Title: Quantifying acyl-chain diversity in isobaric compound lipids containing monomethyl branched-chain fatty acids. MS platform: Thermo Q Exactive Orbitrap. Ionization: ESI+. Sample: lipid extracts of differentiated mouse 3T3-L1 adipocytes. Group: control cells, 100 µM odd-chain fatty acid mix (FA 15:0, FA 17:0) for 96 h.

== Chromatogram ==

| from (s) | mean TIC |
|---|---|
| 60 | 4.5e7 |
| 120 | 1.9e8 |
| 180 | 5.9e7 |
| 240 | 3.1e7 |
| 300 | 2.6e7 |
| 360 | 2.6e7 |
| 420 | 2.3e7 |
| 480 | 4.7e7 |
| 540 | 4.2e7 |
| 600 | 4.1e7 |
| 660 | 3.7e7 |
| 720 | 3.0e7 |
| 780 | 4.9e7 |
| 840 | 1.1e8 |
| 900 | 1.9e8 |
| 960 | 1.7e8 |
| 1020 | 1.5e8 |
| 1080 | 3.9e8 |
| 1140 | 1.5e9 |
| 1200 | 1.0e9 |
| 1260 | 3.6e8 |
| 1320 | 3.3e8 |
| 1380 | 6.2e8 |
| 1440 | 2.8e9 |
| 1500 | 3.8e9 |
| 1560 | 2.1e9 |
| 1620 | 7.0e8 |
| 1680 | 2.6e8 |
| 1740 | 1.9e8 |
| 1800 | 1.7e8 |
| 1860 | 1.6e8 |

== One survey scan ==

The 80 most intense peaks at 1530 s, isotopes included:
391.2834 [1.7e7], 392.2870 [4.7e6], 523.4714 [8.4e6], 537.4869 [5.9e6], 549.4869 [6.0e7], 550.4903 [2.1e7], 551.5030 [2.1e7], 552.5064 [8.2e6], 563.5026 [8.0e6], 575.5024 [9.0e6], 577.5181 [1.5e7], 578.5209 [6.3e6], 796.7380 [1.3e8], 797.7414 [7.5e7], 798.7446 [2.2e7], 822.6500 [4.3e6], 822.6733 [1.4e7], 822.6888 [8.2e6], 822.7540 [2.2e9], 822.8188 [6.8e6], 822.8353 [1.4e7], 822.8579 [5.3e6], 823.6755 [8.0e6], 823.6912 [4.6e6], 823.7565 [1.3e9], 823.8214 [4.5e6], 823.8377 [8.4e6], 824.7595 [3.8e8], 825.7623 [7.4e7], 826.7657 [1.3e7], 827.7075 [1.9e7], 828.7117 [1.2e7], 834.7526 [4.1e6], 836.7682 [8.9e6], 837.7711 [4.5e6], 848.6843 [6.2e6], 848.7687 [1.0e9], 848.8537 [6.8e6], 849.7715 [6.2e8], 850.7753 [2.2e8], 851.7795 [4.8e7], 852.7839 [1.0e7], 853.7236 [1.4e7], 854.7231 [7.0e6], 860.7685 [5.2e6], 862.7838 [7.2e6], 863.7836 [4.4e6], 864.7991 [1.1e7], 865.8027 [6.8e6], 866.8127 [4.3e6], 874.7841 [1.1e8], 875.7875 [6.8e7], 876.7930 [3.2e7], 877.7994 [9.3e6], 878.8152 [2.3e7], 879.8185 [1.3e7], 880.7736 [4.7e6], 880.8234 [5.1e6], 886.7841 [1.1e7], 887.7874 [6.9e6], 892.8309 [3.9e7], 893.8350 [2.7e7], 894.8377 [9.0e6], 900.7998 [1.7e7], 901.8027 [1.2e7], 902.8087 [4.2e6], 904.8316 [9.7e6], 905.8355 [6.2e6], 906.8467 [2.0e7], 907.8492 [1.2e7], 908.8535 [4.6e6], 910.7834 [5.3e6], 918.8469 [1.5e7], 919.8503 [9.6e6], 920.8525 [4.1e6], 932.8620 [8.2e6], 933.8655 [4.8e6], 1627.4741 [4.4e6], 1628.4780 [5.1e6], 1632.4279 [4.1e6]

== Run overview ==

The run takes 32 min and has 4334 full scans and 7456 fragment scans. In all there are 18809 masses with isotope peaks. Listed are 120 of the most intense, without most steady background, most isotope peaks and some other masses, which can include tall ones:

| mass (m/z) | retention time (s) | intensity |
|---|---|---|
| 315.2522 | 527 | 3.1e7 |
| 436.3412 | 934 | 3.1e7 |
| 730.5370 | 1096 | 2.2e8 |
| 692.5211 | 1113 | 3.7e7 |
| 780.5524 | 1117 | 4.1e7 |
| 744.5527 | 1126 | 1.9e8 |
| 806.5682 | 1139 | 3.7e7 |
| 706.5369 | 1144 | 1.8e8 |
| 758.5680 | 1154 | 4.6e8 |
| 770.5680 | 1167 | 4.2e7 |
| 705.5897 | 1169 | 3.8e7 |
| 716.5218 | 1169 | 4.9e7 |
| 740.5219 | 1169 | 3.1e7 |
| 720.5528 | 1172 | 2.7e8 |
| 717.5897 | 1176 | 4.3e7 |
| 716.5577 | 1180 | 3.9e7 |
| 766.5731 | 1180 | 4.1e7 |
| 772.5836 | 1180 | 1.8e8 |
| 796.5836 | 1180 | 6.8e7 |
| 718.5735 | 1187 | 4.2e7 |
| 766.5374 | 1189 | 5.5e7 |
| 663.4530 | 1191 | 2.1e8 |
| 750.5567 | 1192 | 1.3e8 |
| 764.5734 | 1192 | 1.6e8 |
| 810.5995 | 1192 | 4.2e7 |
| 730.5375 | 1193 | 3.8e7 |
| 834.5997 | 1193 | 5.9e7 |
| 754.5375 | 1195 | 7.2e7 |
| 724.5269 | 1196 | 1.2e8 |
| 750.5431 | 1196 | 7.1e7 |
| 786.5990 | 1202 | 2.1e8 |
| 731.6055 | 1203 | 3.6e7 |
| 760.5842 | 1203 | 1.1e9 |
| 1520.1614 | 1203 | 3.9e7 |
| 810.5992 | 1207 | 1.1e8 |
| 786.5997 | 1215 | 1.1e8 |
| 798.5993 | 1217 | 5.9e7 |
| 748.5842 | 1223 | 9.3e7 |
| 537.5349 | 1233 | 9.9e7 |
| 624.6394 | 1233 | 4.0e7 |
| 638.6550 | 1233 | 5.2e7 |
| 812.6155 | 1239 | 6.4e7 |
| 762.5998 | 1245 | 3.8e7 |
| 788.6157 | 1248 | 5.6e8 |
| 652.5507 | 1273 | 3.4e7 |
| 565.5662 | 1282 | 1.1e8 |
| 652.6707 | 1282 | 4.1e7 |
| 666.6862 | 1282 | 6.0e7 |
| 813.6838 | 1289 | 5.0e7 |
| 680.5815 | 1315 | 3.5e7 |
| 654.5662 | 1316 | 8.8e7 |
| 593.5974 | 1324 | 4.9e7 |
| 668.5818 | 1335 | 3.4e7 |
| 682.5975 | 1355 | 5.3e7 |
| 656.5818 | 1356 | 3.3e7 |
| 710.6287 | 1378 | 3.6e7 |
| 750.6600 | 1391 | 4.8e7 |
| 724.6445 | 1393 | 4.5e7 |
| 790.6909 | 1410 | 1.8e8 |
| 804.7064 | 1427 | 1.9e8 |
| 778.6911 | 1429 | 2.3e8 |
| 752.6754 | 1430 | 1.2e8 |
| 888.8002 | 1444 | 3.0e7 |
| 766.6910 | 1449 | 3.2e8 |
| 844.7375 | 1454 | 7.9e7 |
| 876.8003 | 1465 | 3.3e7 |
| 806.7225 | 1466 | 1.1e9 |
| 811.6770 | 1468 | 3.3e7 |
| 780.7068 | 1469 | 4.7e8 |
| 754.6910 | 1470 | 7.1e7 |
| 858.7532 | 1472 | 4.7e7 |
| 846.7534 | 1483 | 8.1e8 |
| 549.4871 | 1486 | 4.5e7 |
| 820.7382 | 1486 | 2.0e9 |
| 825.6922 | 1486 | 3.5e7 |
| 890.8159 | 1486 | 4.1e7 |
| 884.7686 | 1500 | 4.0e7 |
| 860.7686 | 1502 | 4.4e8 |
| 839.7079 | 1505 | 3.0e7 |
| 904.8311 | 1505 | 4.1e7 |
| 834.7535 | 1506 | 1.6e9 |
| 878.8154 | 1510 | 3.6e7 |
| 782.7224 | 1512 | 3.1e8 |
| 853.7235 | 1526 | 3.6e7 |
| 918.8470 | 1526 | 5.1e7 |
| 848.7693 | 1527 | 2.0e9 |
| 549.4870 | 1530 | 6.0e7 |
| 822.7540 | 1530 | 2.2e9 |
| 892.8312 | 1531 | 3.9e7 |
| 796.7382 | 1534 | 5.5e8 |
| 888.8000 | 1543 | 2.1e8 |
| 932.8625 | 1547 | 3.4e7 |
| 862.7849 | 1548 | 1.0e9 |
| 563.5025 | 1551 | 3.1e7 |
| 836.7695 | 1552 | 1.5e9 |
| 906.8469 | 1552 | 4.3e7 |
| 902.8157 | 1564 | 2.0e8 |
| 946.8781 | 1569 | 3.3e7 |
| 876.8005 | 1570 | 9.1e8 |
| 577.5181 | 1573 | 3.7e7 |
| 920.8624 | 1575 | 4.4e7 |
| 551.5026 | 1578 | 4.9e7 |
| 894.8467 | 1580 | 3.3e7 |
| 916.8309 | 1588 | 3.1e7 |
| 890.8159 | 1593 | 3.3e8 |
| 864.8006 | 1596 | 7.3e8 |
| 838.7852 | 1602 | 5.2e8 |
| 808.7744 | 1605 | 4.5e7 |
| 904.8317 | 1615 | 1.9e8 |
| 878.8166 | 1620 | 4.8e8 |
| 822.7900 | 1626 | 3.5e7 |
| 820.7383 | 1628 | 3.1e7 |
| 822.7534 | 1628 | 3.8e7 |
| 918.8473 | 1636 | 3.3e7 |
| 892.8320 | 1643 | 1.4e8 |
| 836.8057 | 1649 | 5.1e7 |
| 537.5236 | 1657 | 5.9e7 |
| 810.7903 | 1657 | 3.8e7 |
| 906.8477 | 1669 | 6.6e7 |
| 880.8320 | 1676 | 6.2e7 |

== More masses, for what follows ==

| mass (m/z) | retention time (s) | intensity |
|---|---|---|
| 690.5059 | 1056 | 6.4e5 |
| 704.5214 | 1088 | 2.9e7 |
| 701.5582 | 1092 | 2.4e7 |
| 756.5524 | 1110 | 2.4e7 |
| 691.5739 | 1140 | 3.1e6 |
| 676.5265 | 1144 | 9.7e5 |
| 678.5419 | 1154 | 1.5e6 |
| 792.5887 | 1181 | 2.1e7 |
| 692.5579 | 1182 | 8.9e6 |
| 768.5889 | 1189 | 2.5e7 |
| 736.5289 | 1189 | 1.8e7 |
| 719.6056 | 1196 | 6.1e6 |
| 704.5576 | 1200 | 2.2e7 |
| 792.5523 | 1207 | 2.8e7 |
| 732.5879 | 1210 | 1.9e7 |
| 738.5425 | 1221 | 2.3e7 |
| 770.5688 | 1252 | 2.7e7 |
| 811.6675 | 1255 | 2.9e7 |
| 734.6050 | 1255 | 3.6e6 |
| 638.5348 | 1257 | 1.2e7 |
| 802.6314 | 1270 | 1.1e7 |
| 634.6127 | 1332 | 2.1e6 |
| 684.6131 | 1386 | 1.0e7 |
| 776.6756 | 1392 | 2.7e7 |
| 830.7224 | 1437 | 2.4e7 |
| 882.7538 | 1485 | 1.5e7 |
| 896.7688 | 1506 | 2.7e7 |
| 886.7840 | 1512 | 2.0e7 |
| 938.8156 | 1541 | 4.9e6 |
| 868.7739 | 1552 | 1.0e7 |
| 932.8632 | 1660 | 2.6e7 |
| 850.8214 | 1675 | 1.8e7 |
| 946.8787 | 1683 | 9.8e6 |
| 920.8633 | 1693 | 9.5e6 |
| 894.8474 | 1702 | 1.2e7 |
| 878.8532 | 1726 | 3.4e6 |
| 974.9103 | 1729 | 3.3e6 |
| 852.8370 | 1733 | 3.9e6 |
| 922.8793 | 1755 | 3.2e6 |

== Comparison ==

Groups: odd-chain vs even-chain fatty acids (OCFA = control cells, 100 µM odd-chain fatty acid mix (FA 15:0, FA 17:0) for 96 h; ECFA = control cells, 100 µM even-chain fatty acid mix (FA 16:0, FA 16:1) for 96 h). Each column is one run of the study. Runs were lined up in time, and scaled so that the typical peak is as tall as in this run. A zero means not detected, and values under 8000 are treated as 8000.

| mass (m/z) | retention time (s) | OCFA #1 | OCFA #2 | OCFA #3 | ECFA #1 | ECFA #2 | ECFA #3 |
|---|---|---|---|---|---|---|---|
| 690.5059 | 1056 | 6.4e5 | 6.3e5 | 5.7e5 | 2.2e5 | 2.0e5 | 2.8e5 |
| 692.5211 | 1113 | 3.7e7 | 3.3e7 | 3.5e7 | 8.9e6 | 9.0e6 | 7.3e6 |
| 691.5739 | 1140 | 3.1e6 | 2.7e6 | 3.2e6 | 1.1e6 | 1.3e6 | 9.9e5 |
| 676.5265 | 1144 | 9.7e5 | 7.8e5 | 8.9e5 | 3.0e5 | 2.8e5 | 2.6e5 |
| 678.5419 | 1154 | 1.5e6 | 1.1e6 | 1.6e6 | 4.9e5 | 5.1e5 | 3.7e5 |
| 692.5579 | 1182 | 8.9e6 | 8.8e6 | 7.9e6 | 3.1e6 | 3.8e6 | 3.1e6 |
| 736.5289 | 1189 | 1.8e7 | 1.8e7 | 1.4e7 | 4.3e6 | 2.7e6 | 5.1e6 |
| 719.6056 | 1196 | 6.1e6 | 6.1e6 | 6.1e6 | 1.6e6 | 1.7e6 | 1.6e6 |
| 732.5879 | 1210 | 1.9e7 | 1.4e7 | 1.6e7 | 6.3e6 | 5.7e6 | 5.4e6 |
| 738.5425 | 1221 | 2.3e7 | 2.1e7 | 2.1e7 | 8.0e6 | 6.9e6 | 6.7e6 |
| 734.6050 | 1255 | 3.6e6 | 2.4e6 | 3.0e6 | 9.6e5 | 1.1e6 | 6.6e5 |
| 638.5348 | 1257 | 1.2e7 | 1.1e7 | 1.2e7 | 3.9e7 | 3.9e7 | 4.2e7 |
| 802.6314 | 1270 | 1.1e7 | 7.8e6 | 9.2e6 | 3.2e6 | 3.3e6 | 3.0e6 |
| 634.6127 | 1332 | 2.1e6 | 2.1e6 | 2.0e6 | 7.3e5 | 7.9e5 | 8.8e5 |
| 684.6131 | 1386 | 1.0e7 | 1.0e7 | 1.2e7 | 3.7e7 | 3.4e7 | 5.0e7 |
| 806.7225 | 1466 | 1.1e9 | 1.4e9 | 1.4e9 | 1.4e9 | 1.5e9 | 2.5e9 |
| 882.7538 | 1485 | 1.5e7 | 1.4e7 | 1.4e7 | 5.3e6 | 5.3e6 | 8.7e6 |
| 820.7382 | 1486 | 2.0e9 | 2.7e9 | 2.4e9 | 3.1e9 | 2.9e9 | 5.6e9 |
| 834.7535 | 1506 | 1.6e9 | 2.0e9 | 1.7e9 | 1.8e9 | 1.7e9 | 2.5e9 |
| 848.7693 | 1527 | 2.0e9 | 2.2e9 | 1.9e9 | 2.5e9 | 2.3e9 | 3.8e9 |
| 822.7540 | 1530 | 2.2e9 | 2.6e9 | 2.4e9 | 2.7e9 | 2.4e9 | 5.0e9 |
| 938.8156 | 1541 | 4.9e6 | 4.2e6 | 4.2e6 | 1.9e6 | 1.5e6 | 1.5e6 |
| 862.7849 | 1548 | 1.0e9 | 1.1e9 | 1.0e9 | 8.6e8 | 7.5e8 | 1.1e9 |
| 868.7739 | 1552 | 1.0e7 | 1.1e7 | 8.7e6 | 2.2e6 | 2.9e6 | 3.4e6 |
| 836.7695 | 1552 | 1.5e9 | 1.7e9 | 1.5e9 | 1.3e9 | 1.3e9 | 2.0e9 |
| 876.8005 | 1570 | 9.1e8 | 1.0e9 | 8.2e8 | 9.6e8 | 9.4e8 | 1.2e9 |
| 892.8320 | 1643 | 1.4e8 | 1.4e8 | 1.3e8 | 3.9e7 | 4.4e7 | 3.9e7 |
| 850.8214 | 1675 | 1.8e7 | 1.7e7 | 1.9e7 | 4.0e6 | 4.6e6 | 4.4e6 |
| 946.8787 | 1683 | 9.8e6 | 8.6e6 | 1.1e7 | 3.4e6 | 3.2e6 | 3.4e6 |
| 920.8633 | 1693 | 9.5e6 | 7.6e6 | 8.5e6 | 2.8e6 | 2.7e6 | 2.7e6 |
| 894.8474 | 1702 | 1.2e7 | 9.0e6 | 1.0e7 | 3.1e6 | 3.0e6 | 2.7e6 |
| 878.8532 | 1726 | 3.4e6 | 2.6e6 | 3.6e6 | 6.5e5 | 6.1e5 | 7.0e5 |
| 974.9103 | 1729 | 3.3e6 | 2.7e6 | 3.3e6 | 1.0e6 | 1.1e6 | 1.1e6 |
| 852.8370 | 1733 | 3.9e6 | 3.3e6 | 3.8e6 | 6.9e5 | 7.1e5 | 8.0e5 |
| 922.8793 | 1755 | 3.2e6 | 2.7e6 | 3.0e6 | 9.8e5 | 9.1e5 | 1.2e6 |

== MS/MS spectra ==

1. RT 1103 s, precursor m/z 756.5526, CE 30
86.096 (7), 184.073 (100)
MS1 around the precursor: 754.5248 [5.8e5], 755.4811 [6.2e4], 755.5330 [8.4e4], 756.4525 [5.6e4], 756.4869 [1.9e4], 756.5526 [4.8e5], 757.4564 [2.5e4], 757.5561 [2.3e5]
phosphatidylcholine; PC 34:3; C42H78NO8P; [M+H]+. Sum composition; the individual chains are not resolved.
Assigned peaks:
- 86.096 C5H12N+
- 184.073 C5H15NO4P+

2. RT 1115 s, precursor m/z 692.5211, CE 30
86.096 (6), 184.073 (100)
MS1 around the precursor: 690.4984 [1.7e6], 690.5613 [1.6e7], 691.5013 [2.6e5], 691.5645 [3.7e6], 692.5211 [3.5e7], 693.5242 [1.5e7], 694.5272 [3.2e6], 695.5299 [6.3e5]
Lipid PC 29:0 (C37H74NO8P, [M+H]+); chains and positions are not fixed.
Assigned peaks:
- 86.096 C5H12N+
- 184.073 C5H15NO4P+

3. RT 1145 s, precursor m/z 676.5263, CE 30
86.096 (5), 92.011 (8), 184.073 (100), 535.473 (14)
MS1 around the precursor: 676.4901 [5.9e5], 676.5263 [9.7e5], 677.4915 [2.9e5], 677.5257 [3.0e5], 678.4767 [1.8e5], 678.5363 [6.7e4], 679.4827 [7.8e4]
ether phosphatidylcholine; PC O-29:1; C37H74NO7P; [M+H]+.
Assigned peaks:
- 86.096 C5H12N+
- 184.073 C5H15NO4P+

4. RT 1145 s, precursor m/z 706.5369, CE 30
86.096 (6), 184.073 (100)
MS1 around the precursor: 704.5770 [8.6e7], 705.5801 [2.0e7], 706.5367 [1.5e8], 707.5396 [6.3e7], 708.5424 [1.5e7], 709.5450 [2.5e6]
Lipid PC 30:0 (C38H76NO8P, [M+H]+); chains and positions are not fixed.
Assigned peaks:
- 86.096 C5H12N+
- 184.073 C5H15NO4P+

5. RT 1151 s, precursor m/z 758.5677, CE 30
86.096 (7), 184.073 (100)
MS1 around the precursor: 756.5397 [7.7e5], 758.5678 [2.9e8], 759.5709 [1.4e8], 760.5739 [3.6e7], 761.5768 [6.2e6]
Lipid PC 34:2 (C42H80NO8P, [M+H]+); chains and positions are not fixed.
Assigned peaks:
- 86.096 C5H12N+
- 184.073 C5H15NO4P+

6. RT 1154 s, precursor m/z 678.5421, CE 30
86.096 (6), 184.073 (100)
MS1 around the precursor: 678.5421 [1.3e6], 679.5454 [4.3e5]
Level 3: PC O-29:0 | C37H76NO7P | [M+H]+.
Assigned peaks:
- 86.096 C5H12N+
- 184.073 C5H15NO4P+

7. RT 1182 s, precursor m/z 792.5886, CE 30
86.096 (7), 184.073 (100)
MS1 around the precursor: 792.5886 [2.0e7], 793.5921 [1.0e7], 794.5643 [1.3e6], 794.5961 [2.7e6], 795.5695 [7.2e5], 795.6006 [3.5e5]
Lipid PC O-38:6 (C46H82NO7P, [M+H]+); chains and positions are not fixed.
Assigned peaks:
- 86.096 C5H12N+
- 184.073 C5H15NO4P+

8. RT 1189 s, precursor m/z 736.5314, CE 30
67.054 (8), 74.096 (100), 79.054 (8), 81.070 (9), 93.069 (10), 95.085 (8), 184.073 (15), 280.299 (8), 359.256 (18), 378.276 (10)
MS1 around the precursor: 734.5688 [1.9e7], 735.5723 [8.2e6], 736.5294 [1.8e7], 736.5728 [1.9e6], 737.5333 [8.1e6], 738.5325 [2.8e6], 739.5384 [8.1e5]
Tentatively the lipid HexCer 34:2;O3 (C40H75NO9, [M+Na]+). This spectrum alone may not be enough to confirm it.
Assigned peaks:
- 67.054 C5H7+
- 74.096 C4H12N+
- 79.054 C6H7+
- 81.070 C6H9+
- 93.069 C7H9+
- 95.085 C7H11+
- 280.299 C19H38N+
- 359.256 C23H35O3+

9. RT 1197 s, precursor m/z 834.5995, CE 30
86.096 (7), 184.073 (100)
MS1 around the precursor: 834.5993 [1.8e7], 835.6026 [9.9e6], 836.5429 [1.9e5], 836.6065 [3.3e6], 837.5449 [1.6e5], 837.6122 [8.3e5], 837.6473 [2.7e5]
Lipid PC 40:6 (C48H84NO8P, [M+H]+); chains and positions are not fixed.
Assigned peaks:
- 86.096 C5H12N+
- 184.073 C5H15NO4P+

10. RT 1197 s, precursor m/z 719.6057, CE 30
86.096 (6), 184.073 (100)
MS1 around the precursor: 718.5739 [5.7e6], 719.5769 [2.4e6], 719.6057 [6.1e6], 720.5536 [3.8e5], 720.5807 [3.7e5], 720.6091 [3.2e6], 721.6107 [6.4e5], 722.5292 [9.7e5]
Fragments are those of a sphingomyelin. Mass fits SM 35:0;O2, C40H83N2O6P, as [M+H]+.
Assigned peaks:
- 86.096 C5H12N+
- 184.073 C5H15NO4P+

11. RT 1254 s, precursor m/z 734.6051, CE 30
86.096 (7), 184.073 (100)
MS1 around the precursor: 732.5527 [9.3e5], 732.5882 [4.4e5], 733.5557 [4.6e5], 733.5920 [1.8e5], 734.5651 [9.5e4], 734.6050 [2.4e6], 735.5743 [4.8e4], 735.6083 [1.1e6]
Level 3: PC O-33:0 | C41H84NO7P | [M+H]+.
Assigned peaks:
- 86.096 C5H12N+
- 184.073 C5H15NO4P+

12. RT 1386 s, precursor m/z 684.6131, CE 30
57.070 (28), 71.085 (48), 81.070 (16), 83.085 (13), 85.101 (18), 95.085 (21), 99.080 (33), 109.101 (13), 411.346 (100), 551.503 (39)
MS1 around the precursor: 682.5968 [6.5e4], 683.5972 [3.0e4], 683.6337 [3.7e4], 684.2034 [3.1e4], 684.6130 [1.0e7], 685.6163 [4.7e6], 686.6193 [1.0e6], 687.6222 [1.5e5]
triacylglycerol; TG 38:0; C41H78O6; [M+NH4]+. Sum composition; the individual chains are not resolved.
Assigned peaks:
- 57.070 C4H9+
- 71.085 C5H11+
- 81.070 C6H9+
- 83.085 C6H11+
- 85.101 C6H13+
- 95.085 C7H11+
- 99.080 C6H11O+
- 109.101 C8H13+
- 411.346 C25H47O4+
- 551.503 C35H67O4+

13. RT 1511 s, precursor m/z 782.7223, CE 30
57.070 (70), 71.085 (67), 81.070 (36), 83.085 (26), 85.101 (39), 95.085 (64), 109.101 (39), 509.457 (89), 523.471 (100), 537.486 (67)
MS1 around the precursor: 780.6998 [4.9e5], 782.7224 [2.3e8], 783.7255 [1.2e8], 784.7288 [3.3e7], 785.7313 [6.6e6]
Lipid: TG 45:0 (C48H92O6, [M+NH4]+).
Assigned peaks:
- 57.070 C4H9+
- 71.085 C5H11+
- 81.070 C6H9+
- 83.085 C6H11+
- 85.101 C6H13+
- 95.085 C7H11+
- 109.101 C8H13+
- 523.471 C33H63O4+
- 537.486 C34H65O4+

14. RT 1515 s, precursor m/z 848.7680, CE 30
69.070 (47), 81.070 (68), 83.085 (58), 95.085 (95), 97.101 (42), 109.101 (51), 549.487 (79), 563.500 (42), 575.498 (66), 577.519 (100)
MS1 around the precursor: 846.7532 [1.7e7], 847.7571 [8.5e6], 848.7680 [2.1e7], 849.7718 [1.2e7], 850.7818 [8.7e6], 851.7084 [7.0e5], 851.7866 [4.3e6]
[M+NH4]+ of TG 50:2, C53H98O6 (rule-based lipid annotation). Only the total of carbons and double bonds is known.
Assigned peaks:
- 69.070 C5H9+
- 81.070 C6H9+
- 83.085 C6H11+
- 95.085 C7H11+
- 97.101 C7H13+
- 109.101 C8H13+
- 549.487 C35H65O4+
- 563.500 C36H67O4+
- 577.519 C37H69O4+

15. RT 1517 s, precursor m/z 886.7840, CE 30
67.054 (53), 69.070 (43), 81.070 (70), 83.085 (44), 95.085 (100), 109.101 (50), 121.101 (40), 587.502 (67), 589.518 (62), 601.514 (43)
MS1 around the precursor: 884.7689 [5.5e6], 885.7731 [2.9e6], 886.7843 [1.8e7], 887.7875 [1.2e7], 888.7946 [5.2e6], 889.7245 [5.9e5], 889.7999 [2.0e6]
Lipid: TG 53:4 (C56H100O6, [M+NH4]+). Sum composition; the individual chains are not resolved.
Assigned peaks:
- 67.054 C5H7+
- 69.070 C5H9+
- 81.070 C6H9+
- 83.085 C6H11+
- 95.085 C7H11+
- 109.101 C8H13+
- 121.101 C9H13+
- 587.502 C38H67O4+
- 589.518 C38H69O4+

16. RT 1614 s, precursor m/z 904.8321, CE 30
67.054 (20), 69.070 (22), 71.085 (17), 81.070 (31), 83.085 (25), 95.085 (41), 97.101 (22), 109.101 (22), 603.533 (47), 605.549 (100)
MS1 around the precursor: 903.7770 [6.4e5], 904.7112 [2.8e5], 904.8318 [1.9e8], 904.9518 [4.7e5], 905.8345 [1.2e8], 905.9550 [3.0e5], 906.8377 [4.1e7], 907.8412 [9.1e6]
triacylglycerol; TG 54:2; C57H106O6; [M+NH4]+.
Assigned peaks:
- 67.054 C5H7+
- 69.070 C5H9+
- 71.085 C5H11+
- 81.070 C6H9+
- 83.085 C6H11+
- 95.085 C7H11+
- 97.101 C7H13+
- 109.101 C8H13+
- 603.533 C39H71O4+
- 605.549 C39H73O4+

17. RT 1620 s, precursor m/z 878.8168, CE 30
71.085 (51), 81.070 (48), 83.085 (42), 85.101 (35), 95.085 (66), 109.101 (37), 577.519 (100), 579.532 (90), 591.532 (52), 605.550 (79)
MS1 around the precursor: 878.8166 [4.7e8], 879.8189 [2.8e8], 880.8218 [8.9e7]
Lipid: TG 52:1 (C55H104O6, [M+NH4]+). Sum composition; the individual chains are not resolved.
Assigned peaks:
- 71.085 C5H11+
- 81.070 C6H9+
- 83.085 C6H11+
- 85.101 C6H13+
- 95.085 C7H11+
- 109.101 C8H13+
- 577.519 C37H69O4+
- 579.532 C37H71O4+
- 591.532 C38H71O4+
- 605.550 C39H73O4+

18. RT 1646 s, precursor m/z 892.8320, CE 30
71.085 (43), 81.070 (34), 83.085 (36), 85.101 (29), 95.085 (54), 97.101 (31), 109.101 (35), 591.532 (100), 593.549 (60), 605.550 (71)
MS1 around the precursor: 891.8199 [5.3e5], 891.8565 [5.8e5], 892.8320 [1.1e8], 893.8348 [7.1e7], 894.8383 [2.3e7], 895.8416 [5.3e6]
Lipid: TG 53:1 (C56H106O6, [M+NH4]+).
Assigned peaks:
- 71.085 C5H11+
- 81.070 C6H9+
- 83.085 C6H11+
- 85.101 C6H13+
- 95.085 C7H11+
- 97.101 C7H13+
- 109.101 C8H13+
- 591.532 C38H71O4+
- 593.549 C38H73O4+
- 605.550 C39H73O4+

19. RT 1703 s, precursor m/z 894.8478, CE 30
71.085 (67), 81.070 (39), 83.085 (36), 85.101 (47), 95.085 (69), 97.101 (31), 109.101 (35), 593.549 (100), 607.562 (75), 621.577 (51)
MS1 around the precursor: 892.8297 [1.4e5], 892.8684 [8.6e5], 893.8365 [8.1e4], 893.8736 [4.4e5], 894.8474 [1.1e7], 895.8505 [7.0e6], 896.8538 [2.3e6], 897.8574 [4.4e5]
triacylglycerol; TG 53:0; C56H108O6; [M+NH4]+.
Assigned peaks:
- 71.085 C5H11+
- 81.070 C6H9+
- 83.085 C6H11+
- 85.101 C6H13+
- 95.085 C7H11+
- 97.101 C7H13+
- 109.101 C8H13+
- 593.549 C38H73O4+
- 607.562 C39H75O4+

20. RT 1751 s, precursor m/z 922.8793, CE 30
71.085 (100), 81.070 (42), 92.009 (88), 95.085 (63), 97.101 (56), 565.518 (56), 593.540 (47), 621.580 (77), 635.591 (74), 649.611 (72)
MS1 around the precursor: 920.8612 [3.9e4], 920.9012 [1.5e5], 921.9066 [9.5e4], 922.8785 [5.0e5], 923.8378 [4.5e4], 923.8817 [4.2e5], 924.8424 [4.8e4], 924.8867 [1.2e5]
triacylglycerol; TG 55:0; C58H112O6; [M+NH4]+.
Assigned peaks:
- 71.085 C5H11+
- 81.070 C6H9+
- 95.085 C7H11+
- 97.101 C7H13+
- 565.518 C36H69O4+
- 621.580 C40H77O4+
- 649.611 C42H81O4+

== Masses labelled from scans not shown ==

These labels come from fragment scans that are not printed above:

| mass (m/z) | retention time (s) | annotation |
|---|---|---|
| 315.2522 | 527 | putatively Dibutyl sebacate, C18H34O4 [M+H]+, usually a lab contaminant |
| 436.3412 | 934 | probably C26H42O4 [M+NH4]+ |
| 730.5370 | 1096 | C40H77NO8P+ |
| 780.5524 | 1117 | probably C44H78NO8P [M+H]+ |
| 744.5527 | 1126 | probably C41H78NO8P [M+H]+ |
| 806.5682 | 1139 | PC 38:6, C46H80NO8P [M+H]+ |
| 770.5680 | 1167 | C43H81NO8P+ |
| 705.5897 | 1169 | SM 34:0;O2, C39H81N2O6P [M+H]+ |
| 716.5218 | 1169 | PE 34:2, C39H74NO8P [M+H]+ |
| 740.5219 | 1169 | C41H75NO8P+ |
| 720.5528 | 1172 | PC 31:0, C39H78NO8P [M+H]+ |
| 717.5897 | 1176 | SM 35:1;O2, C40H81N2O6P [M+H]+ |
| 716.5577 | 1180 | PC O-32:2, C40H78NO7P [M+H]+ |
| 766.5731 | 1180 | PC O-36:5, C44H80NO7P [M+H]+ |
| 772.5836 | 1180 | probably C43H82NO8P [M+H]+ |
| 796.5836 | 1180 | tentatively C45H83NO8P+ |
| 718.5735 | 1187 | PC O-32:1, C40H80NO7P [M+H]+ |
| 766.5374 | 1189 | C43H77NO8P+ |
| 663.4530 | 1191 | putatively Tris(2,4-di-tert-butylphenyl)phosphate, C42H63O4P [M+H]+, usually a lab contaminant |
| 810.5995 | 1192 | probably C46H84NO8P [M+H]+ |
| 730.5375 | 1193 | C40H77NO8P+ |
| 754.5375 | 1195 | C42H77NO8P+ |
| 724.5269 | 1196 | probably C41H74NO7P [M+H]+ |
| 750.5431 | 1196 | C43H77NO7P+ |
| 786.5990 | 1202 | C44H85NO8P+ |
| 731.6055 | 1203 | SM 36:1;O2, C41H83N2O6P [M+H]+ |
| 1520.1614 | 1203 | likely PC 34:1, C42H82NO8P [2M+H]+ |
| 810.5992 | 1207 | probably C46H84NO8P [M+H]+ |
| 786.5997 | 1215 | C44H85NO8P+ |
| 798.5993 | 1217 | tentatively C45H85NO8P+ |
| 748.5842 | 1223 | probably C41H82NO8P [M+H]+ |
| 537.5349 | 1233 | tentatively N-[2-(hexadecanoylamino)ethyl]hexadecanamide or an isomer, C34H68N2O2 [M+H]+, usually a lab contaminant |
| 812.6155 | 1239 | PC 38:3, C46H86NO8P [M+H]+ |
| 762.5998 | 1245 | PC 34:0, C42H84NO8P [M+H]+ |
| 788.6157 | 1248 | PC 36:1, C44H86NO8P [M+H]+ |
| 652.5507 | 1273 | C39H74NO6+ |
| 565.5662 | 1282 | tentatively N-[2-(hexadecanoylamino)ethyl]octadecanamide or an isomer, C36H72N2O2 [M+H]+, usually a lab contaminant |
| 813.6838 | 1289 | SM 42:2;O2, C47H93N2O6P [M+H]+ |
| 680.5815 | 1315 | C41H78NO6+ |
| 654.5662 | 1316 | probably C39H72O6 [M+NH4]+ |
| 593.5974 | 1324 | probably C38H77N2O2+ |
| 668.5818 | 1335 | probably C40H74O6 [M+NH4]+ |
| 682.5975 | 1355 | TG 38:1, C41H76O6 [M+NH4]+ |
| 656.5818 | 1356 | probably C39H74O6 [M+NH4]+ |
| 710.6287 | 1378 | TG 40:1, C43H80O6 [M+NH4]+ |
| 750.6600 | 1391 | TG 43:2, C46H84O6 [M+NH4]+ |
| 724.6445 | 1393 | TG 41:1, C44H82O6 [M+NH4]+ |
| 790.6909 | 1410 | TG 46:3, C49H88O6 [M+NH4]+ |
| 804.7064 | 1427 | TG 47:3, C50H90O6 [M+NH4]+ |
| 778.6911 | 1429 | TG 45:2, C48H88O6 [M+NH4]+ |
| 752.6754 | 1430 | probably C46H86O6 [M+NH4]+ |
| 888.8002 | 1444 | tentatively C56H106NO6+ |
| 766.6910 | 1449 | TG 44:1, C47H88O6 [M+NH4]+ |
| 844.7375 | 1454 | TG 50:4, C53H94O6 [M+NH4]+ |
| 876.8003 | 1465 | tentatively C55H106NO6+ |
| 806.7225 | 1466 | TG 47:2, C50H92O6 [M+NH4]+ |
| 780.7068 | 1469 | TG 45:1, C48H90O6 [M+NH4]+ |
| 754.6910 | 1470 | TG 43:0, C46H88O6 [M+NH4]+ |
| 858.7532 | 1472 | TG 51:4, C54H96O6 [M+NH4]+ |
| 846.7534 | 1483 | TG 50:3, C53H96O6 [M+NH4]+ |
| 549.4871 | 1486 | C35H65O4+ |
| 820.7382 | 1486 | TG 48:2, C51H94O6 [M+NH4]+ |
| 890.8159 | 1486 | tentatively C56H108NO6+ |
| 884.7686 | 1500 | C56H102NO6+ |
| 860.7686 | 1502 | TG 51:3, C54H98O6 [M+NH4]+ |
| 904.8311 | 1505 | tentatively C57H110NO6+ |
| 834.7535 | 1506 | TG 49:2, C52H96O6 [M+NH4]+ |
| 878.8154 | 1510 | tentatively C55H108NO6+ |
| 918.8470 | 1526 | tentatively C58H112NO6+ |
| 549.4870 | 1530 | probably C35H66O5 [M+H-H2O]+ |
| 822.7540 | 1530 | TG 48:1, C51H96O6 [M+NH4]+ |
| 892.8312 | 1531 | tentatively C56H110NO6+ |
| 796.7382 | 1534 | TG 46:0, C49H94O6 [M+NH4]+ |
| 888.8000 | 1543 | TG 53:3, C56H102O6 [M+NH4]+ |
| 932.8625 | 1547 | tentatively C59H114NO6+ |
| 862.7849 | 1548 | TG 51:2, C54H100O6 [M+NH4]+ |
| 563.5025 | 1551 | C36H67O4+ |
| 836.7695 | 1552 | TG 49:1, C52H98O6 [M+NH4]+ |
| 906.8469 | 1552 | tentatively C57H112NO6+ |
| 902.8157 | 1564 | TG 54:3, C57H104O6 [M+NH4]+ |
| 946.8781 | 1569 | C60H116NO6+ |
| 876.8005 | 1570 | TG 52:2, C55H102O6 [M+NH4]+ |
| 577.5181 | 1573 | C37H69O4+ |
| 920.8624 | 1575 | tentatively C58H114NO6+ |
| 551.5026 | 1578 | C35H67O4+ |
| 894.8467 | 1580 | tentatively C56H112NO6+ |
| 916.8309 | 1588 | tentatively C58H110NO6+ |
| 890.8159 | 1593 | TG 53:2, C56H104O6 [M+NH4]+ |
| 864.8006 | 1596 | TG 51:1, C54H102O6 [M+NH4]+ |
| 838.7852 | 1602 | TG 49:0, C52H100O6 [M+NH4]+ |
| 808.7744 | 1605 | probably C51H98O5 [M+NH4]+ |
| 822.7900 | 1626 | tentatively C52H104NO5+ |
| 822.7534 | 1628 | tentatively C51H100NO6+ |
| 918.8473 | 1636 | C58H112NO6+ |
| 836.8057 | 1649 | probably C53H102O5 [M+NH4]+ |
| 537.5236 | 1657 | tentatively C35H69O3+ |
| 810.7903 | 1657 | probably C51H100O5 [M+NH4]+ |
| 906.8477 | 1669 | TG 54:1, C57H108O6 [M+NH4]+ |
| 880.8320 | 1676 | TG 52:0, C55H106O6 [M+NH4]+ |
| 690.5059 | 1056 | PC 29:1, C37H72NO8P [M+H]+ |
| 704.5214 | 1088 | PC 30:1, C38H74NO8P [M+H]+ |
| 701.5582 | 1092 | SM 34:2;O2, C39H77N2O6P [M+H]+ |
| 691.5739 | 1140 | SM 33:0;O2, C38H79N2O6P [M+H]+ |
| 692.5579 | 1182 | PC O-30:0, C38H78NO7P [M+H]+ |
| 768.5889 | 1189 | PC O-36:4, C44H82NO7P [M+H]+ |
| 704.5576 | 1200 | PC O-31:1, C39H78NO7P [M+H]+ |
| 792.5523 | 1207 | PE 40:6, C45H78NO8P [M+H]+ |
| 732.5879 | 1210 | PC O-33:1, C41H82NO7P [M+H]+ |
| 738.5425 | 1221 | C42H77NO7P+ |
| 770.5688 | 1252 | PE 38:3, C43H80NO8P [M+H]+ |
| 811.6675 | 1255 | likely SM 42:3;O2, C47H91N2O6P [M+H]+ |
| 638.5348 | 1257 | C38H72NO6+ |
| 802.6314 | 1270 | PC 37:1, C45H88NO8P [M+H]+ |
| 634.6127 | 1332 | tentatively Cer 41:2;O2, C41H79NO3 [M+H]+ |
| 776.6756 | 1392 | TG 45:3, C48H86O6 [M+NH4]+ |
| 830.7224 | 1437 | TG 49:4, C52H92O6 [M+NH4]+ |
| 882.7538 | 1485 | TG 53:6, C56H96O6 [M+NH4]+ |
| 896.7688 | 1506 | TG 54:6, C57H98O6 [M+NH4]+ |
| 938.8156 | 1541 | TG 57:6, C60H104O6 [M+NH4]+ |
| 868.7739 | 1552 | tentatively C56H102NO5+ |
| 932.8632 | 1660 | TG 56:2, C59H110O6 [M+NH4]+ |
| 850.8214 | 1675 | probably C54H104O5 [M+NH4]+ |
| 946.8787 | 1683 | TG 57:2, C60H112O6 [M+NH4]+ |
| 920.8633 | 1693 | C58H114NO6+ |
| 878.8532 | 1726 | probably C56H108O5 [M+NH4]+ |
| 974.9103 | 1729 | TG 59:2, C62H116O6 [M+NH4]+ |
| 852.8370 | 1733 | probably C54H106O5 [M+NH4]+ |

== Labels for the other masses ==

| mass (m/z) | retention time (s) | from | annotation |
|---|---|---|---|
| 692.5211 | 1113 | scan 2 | PC 29:0, C37H74NO8P [M+H]+ |
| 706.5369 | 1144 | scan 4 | PC 30:0, C38H76NO8P [M+H]+ |
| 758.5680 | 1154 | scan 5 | PC 34:2, C42H80NO8P [M+H]+ |
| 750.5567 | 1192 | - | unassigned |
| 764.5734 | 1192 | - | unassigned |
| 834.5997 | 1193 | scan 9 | PC 40:6, C48H84NO8P [M+H]+ |
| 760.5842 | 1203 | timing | probably [M+H]+ of the molecule that gives 1520.1614 (likely PC 34:1) |
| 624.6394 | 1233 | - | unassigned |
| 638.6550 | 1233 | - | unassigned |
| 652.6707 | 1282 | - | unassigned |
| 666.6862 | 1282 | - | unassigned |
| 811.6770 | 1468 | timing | probably [M+Na]+ of the molecule that gives 806.7225 (TG 47:2) |
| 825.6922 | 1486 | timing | probably [M+Na]+ of the molecule that gives 820.7382 (TG 48:2) |
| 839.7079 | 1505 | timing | probably [M+Na]+ of the molecule that gives 834.7535 (TG 49:2) |
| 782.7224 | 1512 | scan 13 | TG 45:0, C48H92O6 [M+NH4]+ |
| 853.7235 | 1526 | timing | probably [M+Na]+ of the molecule that gives 848.7693 (TG 50:2) |
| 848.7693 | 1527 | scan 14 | TG 50:2, C53H98O6 [M+NH4]+ |
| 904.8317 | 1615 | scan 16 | TG 54:2, C57H106O6 [M+NH4]+ |
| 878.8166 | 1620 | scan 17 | TG 52:1, C55H104O6 [M+NH4]+ |
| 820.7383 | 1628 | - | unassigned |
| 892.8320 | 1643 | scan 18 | TG 53:1, C56H106O6 [M+NH4]+ |
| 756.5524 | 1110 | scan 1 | PC 34:3, C42H78NO8P [M+H]+ |
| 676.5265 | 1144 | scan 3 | PC O-29:1, C37H74NO7P [M+H]+ |
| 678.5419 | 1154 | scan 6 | PC O-29:0, C37H76NO7P [M+H]+ |
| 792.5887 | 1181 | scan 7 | PC O-38:6, C46H82NO7P [M+H]+ |
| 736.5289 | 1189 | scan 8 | tentatively HexCer 34:2;O3, C40H75NO9 [M+Na]+ |
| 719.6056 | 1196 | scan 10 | SM 35:0;O2, C40H83N2O6P [M+H]+ |
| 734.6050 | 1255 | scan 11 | PC O-33:0, C41H84NO7P [M+H]+ |
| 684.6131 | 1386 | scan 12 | TG 38:0, C41H78O6 [M+NH4]+ |
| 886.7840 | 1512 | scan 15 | TG 53:4, C56H100O6 [M+NH4]+ |
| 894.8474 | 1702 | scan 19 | TG 53:0, C56H108O6 [M+NH4]+ |
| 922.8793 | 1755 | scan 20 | TG 55:0, C58H112O6 [M+NH4]+ |

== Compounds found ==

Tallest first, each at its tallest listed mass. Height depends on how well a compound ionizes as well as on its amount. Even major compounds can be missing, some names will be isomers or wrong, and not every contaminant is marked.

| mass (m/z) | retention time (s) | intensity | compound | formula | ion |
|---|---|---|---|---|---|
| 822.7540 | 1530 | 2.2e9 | TG 48:1 | C51H96O6 | [M+NH4]+ |
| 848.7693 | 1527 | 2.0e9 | TG 50:2 | C53H98O6 | [M+NH4]+ |
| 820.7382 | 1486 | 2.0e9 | TG 48:2 | C51H94O6 | [M+NH4]+ |
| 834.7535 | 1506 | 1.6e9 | TG 49:2 | C52H96O6 | [M+NH4]+ |
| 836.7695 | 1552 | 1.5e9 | TG 49:1 | C52H98O6 | [M+NH4]+ |
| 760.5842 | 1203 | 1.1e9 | likely PC 34:1 | C42H82NO8P | probably [M+H]+ |
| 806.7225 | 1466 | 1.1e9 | TG 47:2 | C50H92O6 | [M+NH4]+ |
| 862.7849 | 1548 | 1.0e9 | TG 51:2 | C54H100O6 | [M+NH4]+ |
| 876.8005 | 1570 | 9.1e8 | TG 52:2 | C55H102O6 | [M+NH4]+ |
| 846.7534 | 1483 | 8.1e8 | TG 50:3 | C53H96O6 | [M+NH4]+ |
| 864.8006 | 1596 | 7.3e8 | TG 51:1 | C54H102O6 | [M+NH4]+ |
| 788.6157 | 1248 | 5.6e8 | PC 36:1 | C44H86NO8P | [M+H]+ |
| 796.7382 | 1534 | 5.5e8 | TG 46:0 | C49H94O6 | [M+NH4]+ |
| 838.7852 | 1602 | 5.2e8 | TG 49:0 | C52H100O6 | [M+NH4]+ |
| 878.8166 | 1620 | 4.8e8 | TG 52:1 | C55H104O6 | [M+NH4]+ |
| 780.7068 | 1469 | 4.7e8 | TG 45:1 | C48H90O6 | [M+NH4]+ |
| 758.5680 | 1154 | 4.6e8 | PC 34:2 | C42H80NO8P | [M+H]+ |
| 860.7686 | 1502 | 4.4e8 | TG 51:3 | C54H98O6 | [M+NH4]+ |
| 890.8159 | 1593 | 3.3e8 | TG 53:2 | C56H104O6 | [M+NH4]+ |
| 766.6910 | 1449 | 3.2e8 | TG 44:1 | C47H88O6 | [M+NH4]+ |
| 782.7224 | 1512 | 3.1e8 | TG 45:0 | C48H92O6 | [M+NH4]+ |
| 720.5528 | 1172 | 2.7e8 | PC 31:0 | C39H78NO8P | [M+H]+ |
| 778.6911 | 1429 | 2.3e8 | TG 45:2 | C48H88O6 | [M+NH4]+ |
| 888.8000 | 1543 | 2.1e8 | TG 53:3 | C56H102O6 | [M+NH4]+ |
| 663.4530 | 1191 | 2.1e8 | putatively Tris(2,4-di-tert-butylphenyl)phosphate, usually a lab contaminant | C42H63O4P | [M+H]+ |
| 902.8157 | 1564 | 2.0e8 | TG 54:3 | C57H104O6 | [M+NH4]+ |
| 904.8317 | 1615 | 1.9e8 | TG 54:2 | C57H106O6 | [M+NH4]+ |
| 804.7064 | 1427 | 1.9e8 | TG 47:3 | C50H90O6 | [M+NH4]+ |
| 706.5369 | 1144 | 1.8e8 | PC 30:0 | C38H76NO8P | [M+H]+ |
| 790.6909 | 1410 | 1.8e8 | TG 46:3 | C49H88O6 | [M+NH4]+ |
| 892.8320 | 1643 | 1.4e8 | TG 53:1 | C56H106O6 | [M+NH4]+ |
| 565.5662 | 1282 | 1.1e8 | tentatively N-[2-(hexadecanoylamino)ethyl]octadecanamide or an isomer, usually a lab contaminant | C36H72N2O2 | [M+H]+ |
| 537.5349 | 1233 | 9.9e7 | tentatively N-[2-(hexadecanoylamino)ethyl]hexadecanamide or an isomer, usually a lab contaminant | C34H68N2O2 | [M+H]+ |
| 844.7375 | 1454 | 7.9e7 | TG 50:4 | C53H94O6 | [M+NH4]+ |
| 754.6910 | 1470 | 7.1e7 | TG 43:0 | C46H88O6 | [M+NH4]+ |
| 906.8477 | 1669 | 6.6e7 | TG 54:1 | C57H108O6 | [M+NH4]+ |
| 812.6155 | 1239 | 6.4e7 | PC 38:3 | C46H86NO8P | [M+H]+ |
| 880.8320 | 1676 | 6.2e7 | TG 52:0 | C55H106O6 | [M+NH4]+ |
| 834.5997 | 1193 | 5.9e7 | PC 40:6 | C48H84NO8P | [M+H]+ |
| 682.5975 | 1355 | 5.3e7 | TG 38:1 | C41H76O6 | [M+NH4]+ |
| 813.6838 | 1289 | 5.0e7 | SM 42:2;O2 | C47H93N2O6P | [M+H]+ |
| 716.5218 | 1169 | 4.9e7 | PE 34:2 | C39H74NO8P | [M+H]+ |
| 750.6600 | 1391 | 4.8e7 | TG 43:2 | C46H84O6 | [M+NH4]+ |
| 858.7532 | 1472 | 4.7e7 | TG 51:4 | C54H96O6 | [M+NH4]+ |
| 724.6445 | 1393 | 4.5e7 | TG 41:1 | C44H82O6 | [M+NH4]+ |
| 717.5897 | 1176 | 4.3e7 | SM 35:1;O2 | C40H81N2O6P | [M+H]+ |
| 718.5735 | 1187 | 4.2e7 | PC O-32:1 | C40H80NO7P | [M+H]+ |
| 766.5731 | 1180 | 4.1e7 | PC O-36:5 | C44H80NO7P | [M+H]+ |
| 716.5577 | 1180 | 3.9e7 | PC O-32:2 | C40H78NO7P | [M+H]+ |
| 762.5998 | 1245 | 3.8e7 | PC 34:0 | C42H84NO8P | [M+H]+ |
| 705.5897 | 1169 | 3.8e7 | SM 34:0;O2 | C39H81N2O6P | [M+H]+ |
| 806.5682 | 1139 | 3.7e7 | PC 38:6 | C46H80NO8P | [M+H]+ |
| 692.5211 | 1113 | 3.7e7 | PC 29:0 | C37H74NO8P | [M+H]+ |
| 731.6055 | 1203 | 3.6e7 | SM 36:1;O2 | C41H83N2O6P | [M+H]+ |
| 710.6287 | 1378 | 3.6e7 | TG 40:1 | C43H80O6 | [M+NH4]+ |
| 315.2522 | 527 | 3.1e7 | putatively Dibutyl sebacate, usually a lab contaminant | C18H34O4 | [M+H]+ |
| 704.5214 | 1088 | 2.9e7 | PC 30:1 | C38H74NO8P | [M+H]+ |
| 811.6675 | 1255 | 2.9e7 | likely SM 42:3;O2 | C47H91N2O6P | [M+H]+ |
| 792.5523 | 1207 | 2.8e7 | PE 40:6 | C45H78NO8P | [M+H]+ |
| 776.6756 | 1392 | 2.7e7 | TG 45:3 | C48H86O6 | [M+NH4]+ |
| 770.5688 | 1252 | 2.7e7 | PE 38:3 | C43H80NO8P | [M+H]+ |
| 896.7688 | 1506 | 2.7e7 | TG 54:6 | C57H98O6 | [M+NH4]+ |
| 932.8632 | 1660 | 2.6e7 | TG 56:2 | C59H110O6 | [M+NH4]+ |
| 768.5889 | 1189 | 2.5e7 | PC O-36:4 | C44H82NO7P | [M+H]+ |
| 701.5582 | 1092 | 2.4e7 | SM 34:2;O2 | C39H77N2O6P | [M+H]+ |
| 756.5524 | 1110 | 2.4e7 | PC 34:3 | C42H78NO8P | [M+H]+ |
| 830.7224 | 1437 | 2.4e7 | TG 49:4 | C52H92O6 | [M+NH4]+ |
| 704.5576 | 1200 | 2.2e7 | PC O-31:1 | C39H78NO7P | [M+H]+ |
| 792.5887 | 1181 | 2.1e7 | PC O-38:6 | C46H82NO7P | [M+H]+ |
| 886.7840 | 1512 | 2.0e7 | TG 53:4 | C56H100O6 | [M+NH4]+ |

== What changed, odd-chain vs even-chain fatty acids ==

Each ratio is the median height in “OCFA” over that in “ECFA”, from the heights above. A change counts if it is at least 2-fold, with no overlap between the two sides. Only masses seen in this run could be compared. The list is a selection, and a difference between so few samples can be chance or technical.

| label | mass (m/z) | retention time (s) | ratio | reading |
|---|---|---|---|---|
| probably C54H106O5 [M+NH4]+ | 852.8370 | 1733 | 5.4 | higher in OCFA |
| probably C56H108O5 [M+NH4]+ | 878.8532 | 1726 | 5.2 | higher in OCFA |
| tentatively HexCer 34:2;O3, C40H75NO9 [M+Na]+ | 736.5289 | 1189 | 4.2 | higher in OCFA |
| probably C54H104O5 [M+NH4]+ | 850.8214 | 1675 | 4.1 | higher in OCFA |
| PC 29:0, C37H74NO8P [M+H]+ | 692.5211 | 1113 | 3.9 | higher in OCFA |
| SM 35:0;O2, C40H83N2O6P [M+H]+ | 719.6056 | 1196 | 3.8 | higher in OCFA |
| TG 53:1, C56H106O6 [M+NH4]+ | 892.8320 | 1643 | 3.6 | higher in OCFA |
| tentatively C56H102NO5+ | 868.7739 | 1552 | 3.4 | higher in OCFA |
| TG 53:0, C56H108O6 [M+NH4]+ | 894.8474 | 1702 | 3.3 | higher in OCFA |
| PC O-29:1, C37H74NO7P [M+H]+ | 676.5265 | 1144 | 3.2 | higher in OCFA |
| C58H114NO6+ | 920.8633 | 1693 | 3.1 | higher in OCFA |
| PC O-33:0, C41H84NO7P [M+H]+ | 734.6050 | 1255 | 3.1 | higher in OCFA |
| TG 55:0, C58H112O6 [M+NH4]+ | 922.8793 | 1755 | 3.1 | higher in OCFA |
| PC O-29:0, C37H76NO7P [M+H]+ | 678.5419 | 1154 | 3.1 | higher in OCFA |
| C42H77NO7P+ | 738.5425 | 1221 | 3 | higher in OCFA |
| TG 59:2, C62H116O6 [M+NH4]+ | 974.9103 | 1729 | 3 | higher in OCFA |
| TG 57:2, C60H112O6 [M+NH4]+ | 946.8787 | 1683 | 2.9 | higher in OCFA |
| PC 37:1, C45H88NO8P [M+H]+ | 802.6314 | 1270 | 2.9 | higher in OCFA |
| PC 29:1, C37H72NO8P [M+H]+ | 690.5059 | 1056 | 2.9 | higher in OCFA |
| PC O-30:0, C38H78NO7P [M+H]+ | 692.5579 | 1182 | 2.8 | higher in OCFA |
| SM 33:0;O2, C38H79N2O6P [M+H]+ | 691.5739 | 1140 | 2.8 | higher in OCFA |
| PC O-33:1, C41H82NO7P [M+H]+ | 732.5879 | 1210 | 2.8 | higher in OCFA |
| TG 57:6, C60H104O6 [M+NH4]+ | 938.8156 | 1541 | 2.8 | higher in OCFA |
| tentatively Cer 41:2;O2, C41H79NO3 [M+H]+ | 634.6127 | 1332 | 2.7 | higher in OCFA |
| TG 53:6, C56H96O6 [M+NH4]+ | 882.7538 | 1485 | 2.6 | higher in OCFA |
| TG 51:2, C54H100O6 [M+NH4]+ | 862.7849 | 1548 | 1.2 | no clear change |
| TG 49:1, C52H98O6 [M+NH4]+ | 836.7695 | 1552 | 1.2 | no clear change |
| TG 52:2, C55H102O6 [M+NH4]+ | 876.8005 | 1570 | 0.95 | no clear change |
| TG 49:2, C52H96O6 [M+NH4]+ | 834.7535 | 1506 | 0.94 | no clear change |
| TG 47:2, C50H92O6 [M+NH4]+ | 806.7225 | 1466 | 0.93 | no clear change |
| TG 48:1, C51H96O6 [M+NH4]+ | 822.7540 | 1530 | 0.89 | no clear change |
| TG 50:2, C53H98O6 [M+NH4]+ | 848.7693 | 1527 | 0.8 | no clear change |
| TG 48:2, C51H94O6 [M+NH4]+ | 820.7382 | 1486 | 0.77 | no clear change |
| C38H72NO6+ | 638.5348 | 1257 | 0.31 | lower in OCFA |
| TG 38:0, C41H78O6 [M+NH4]+ | 684.6131 | 1386 | 0.27 | lower in OCFA |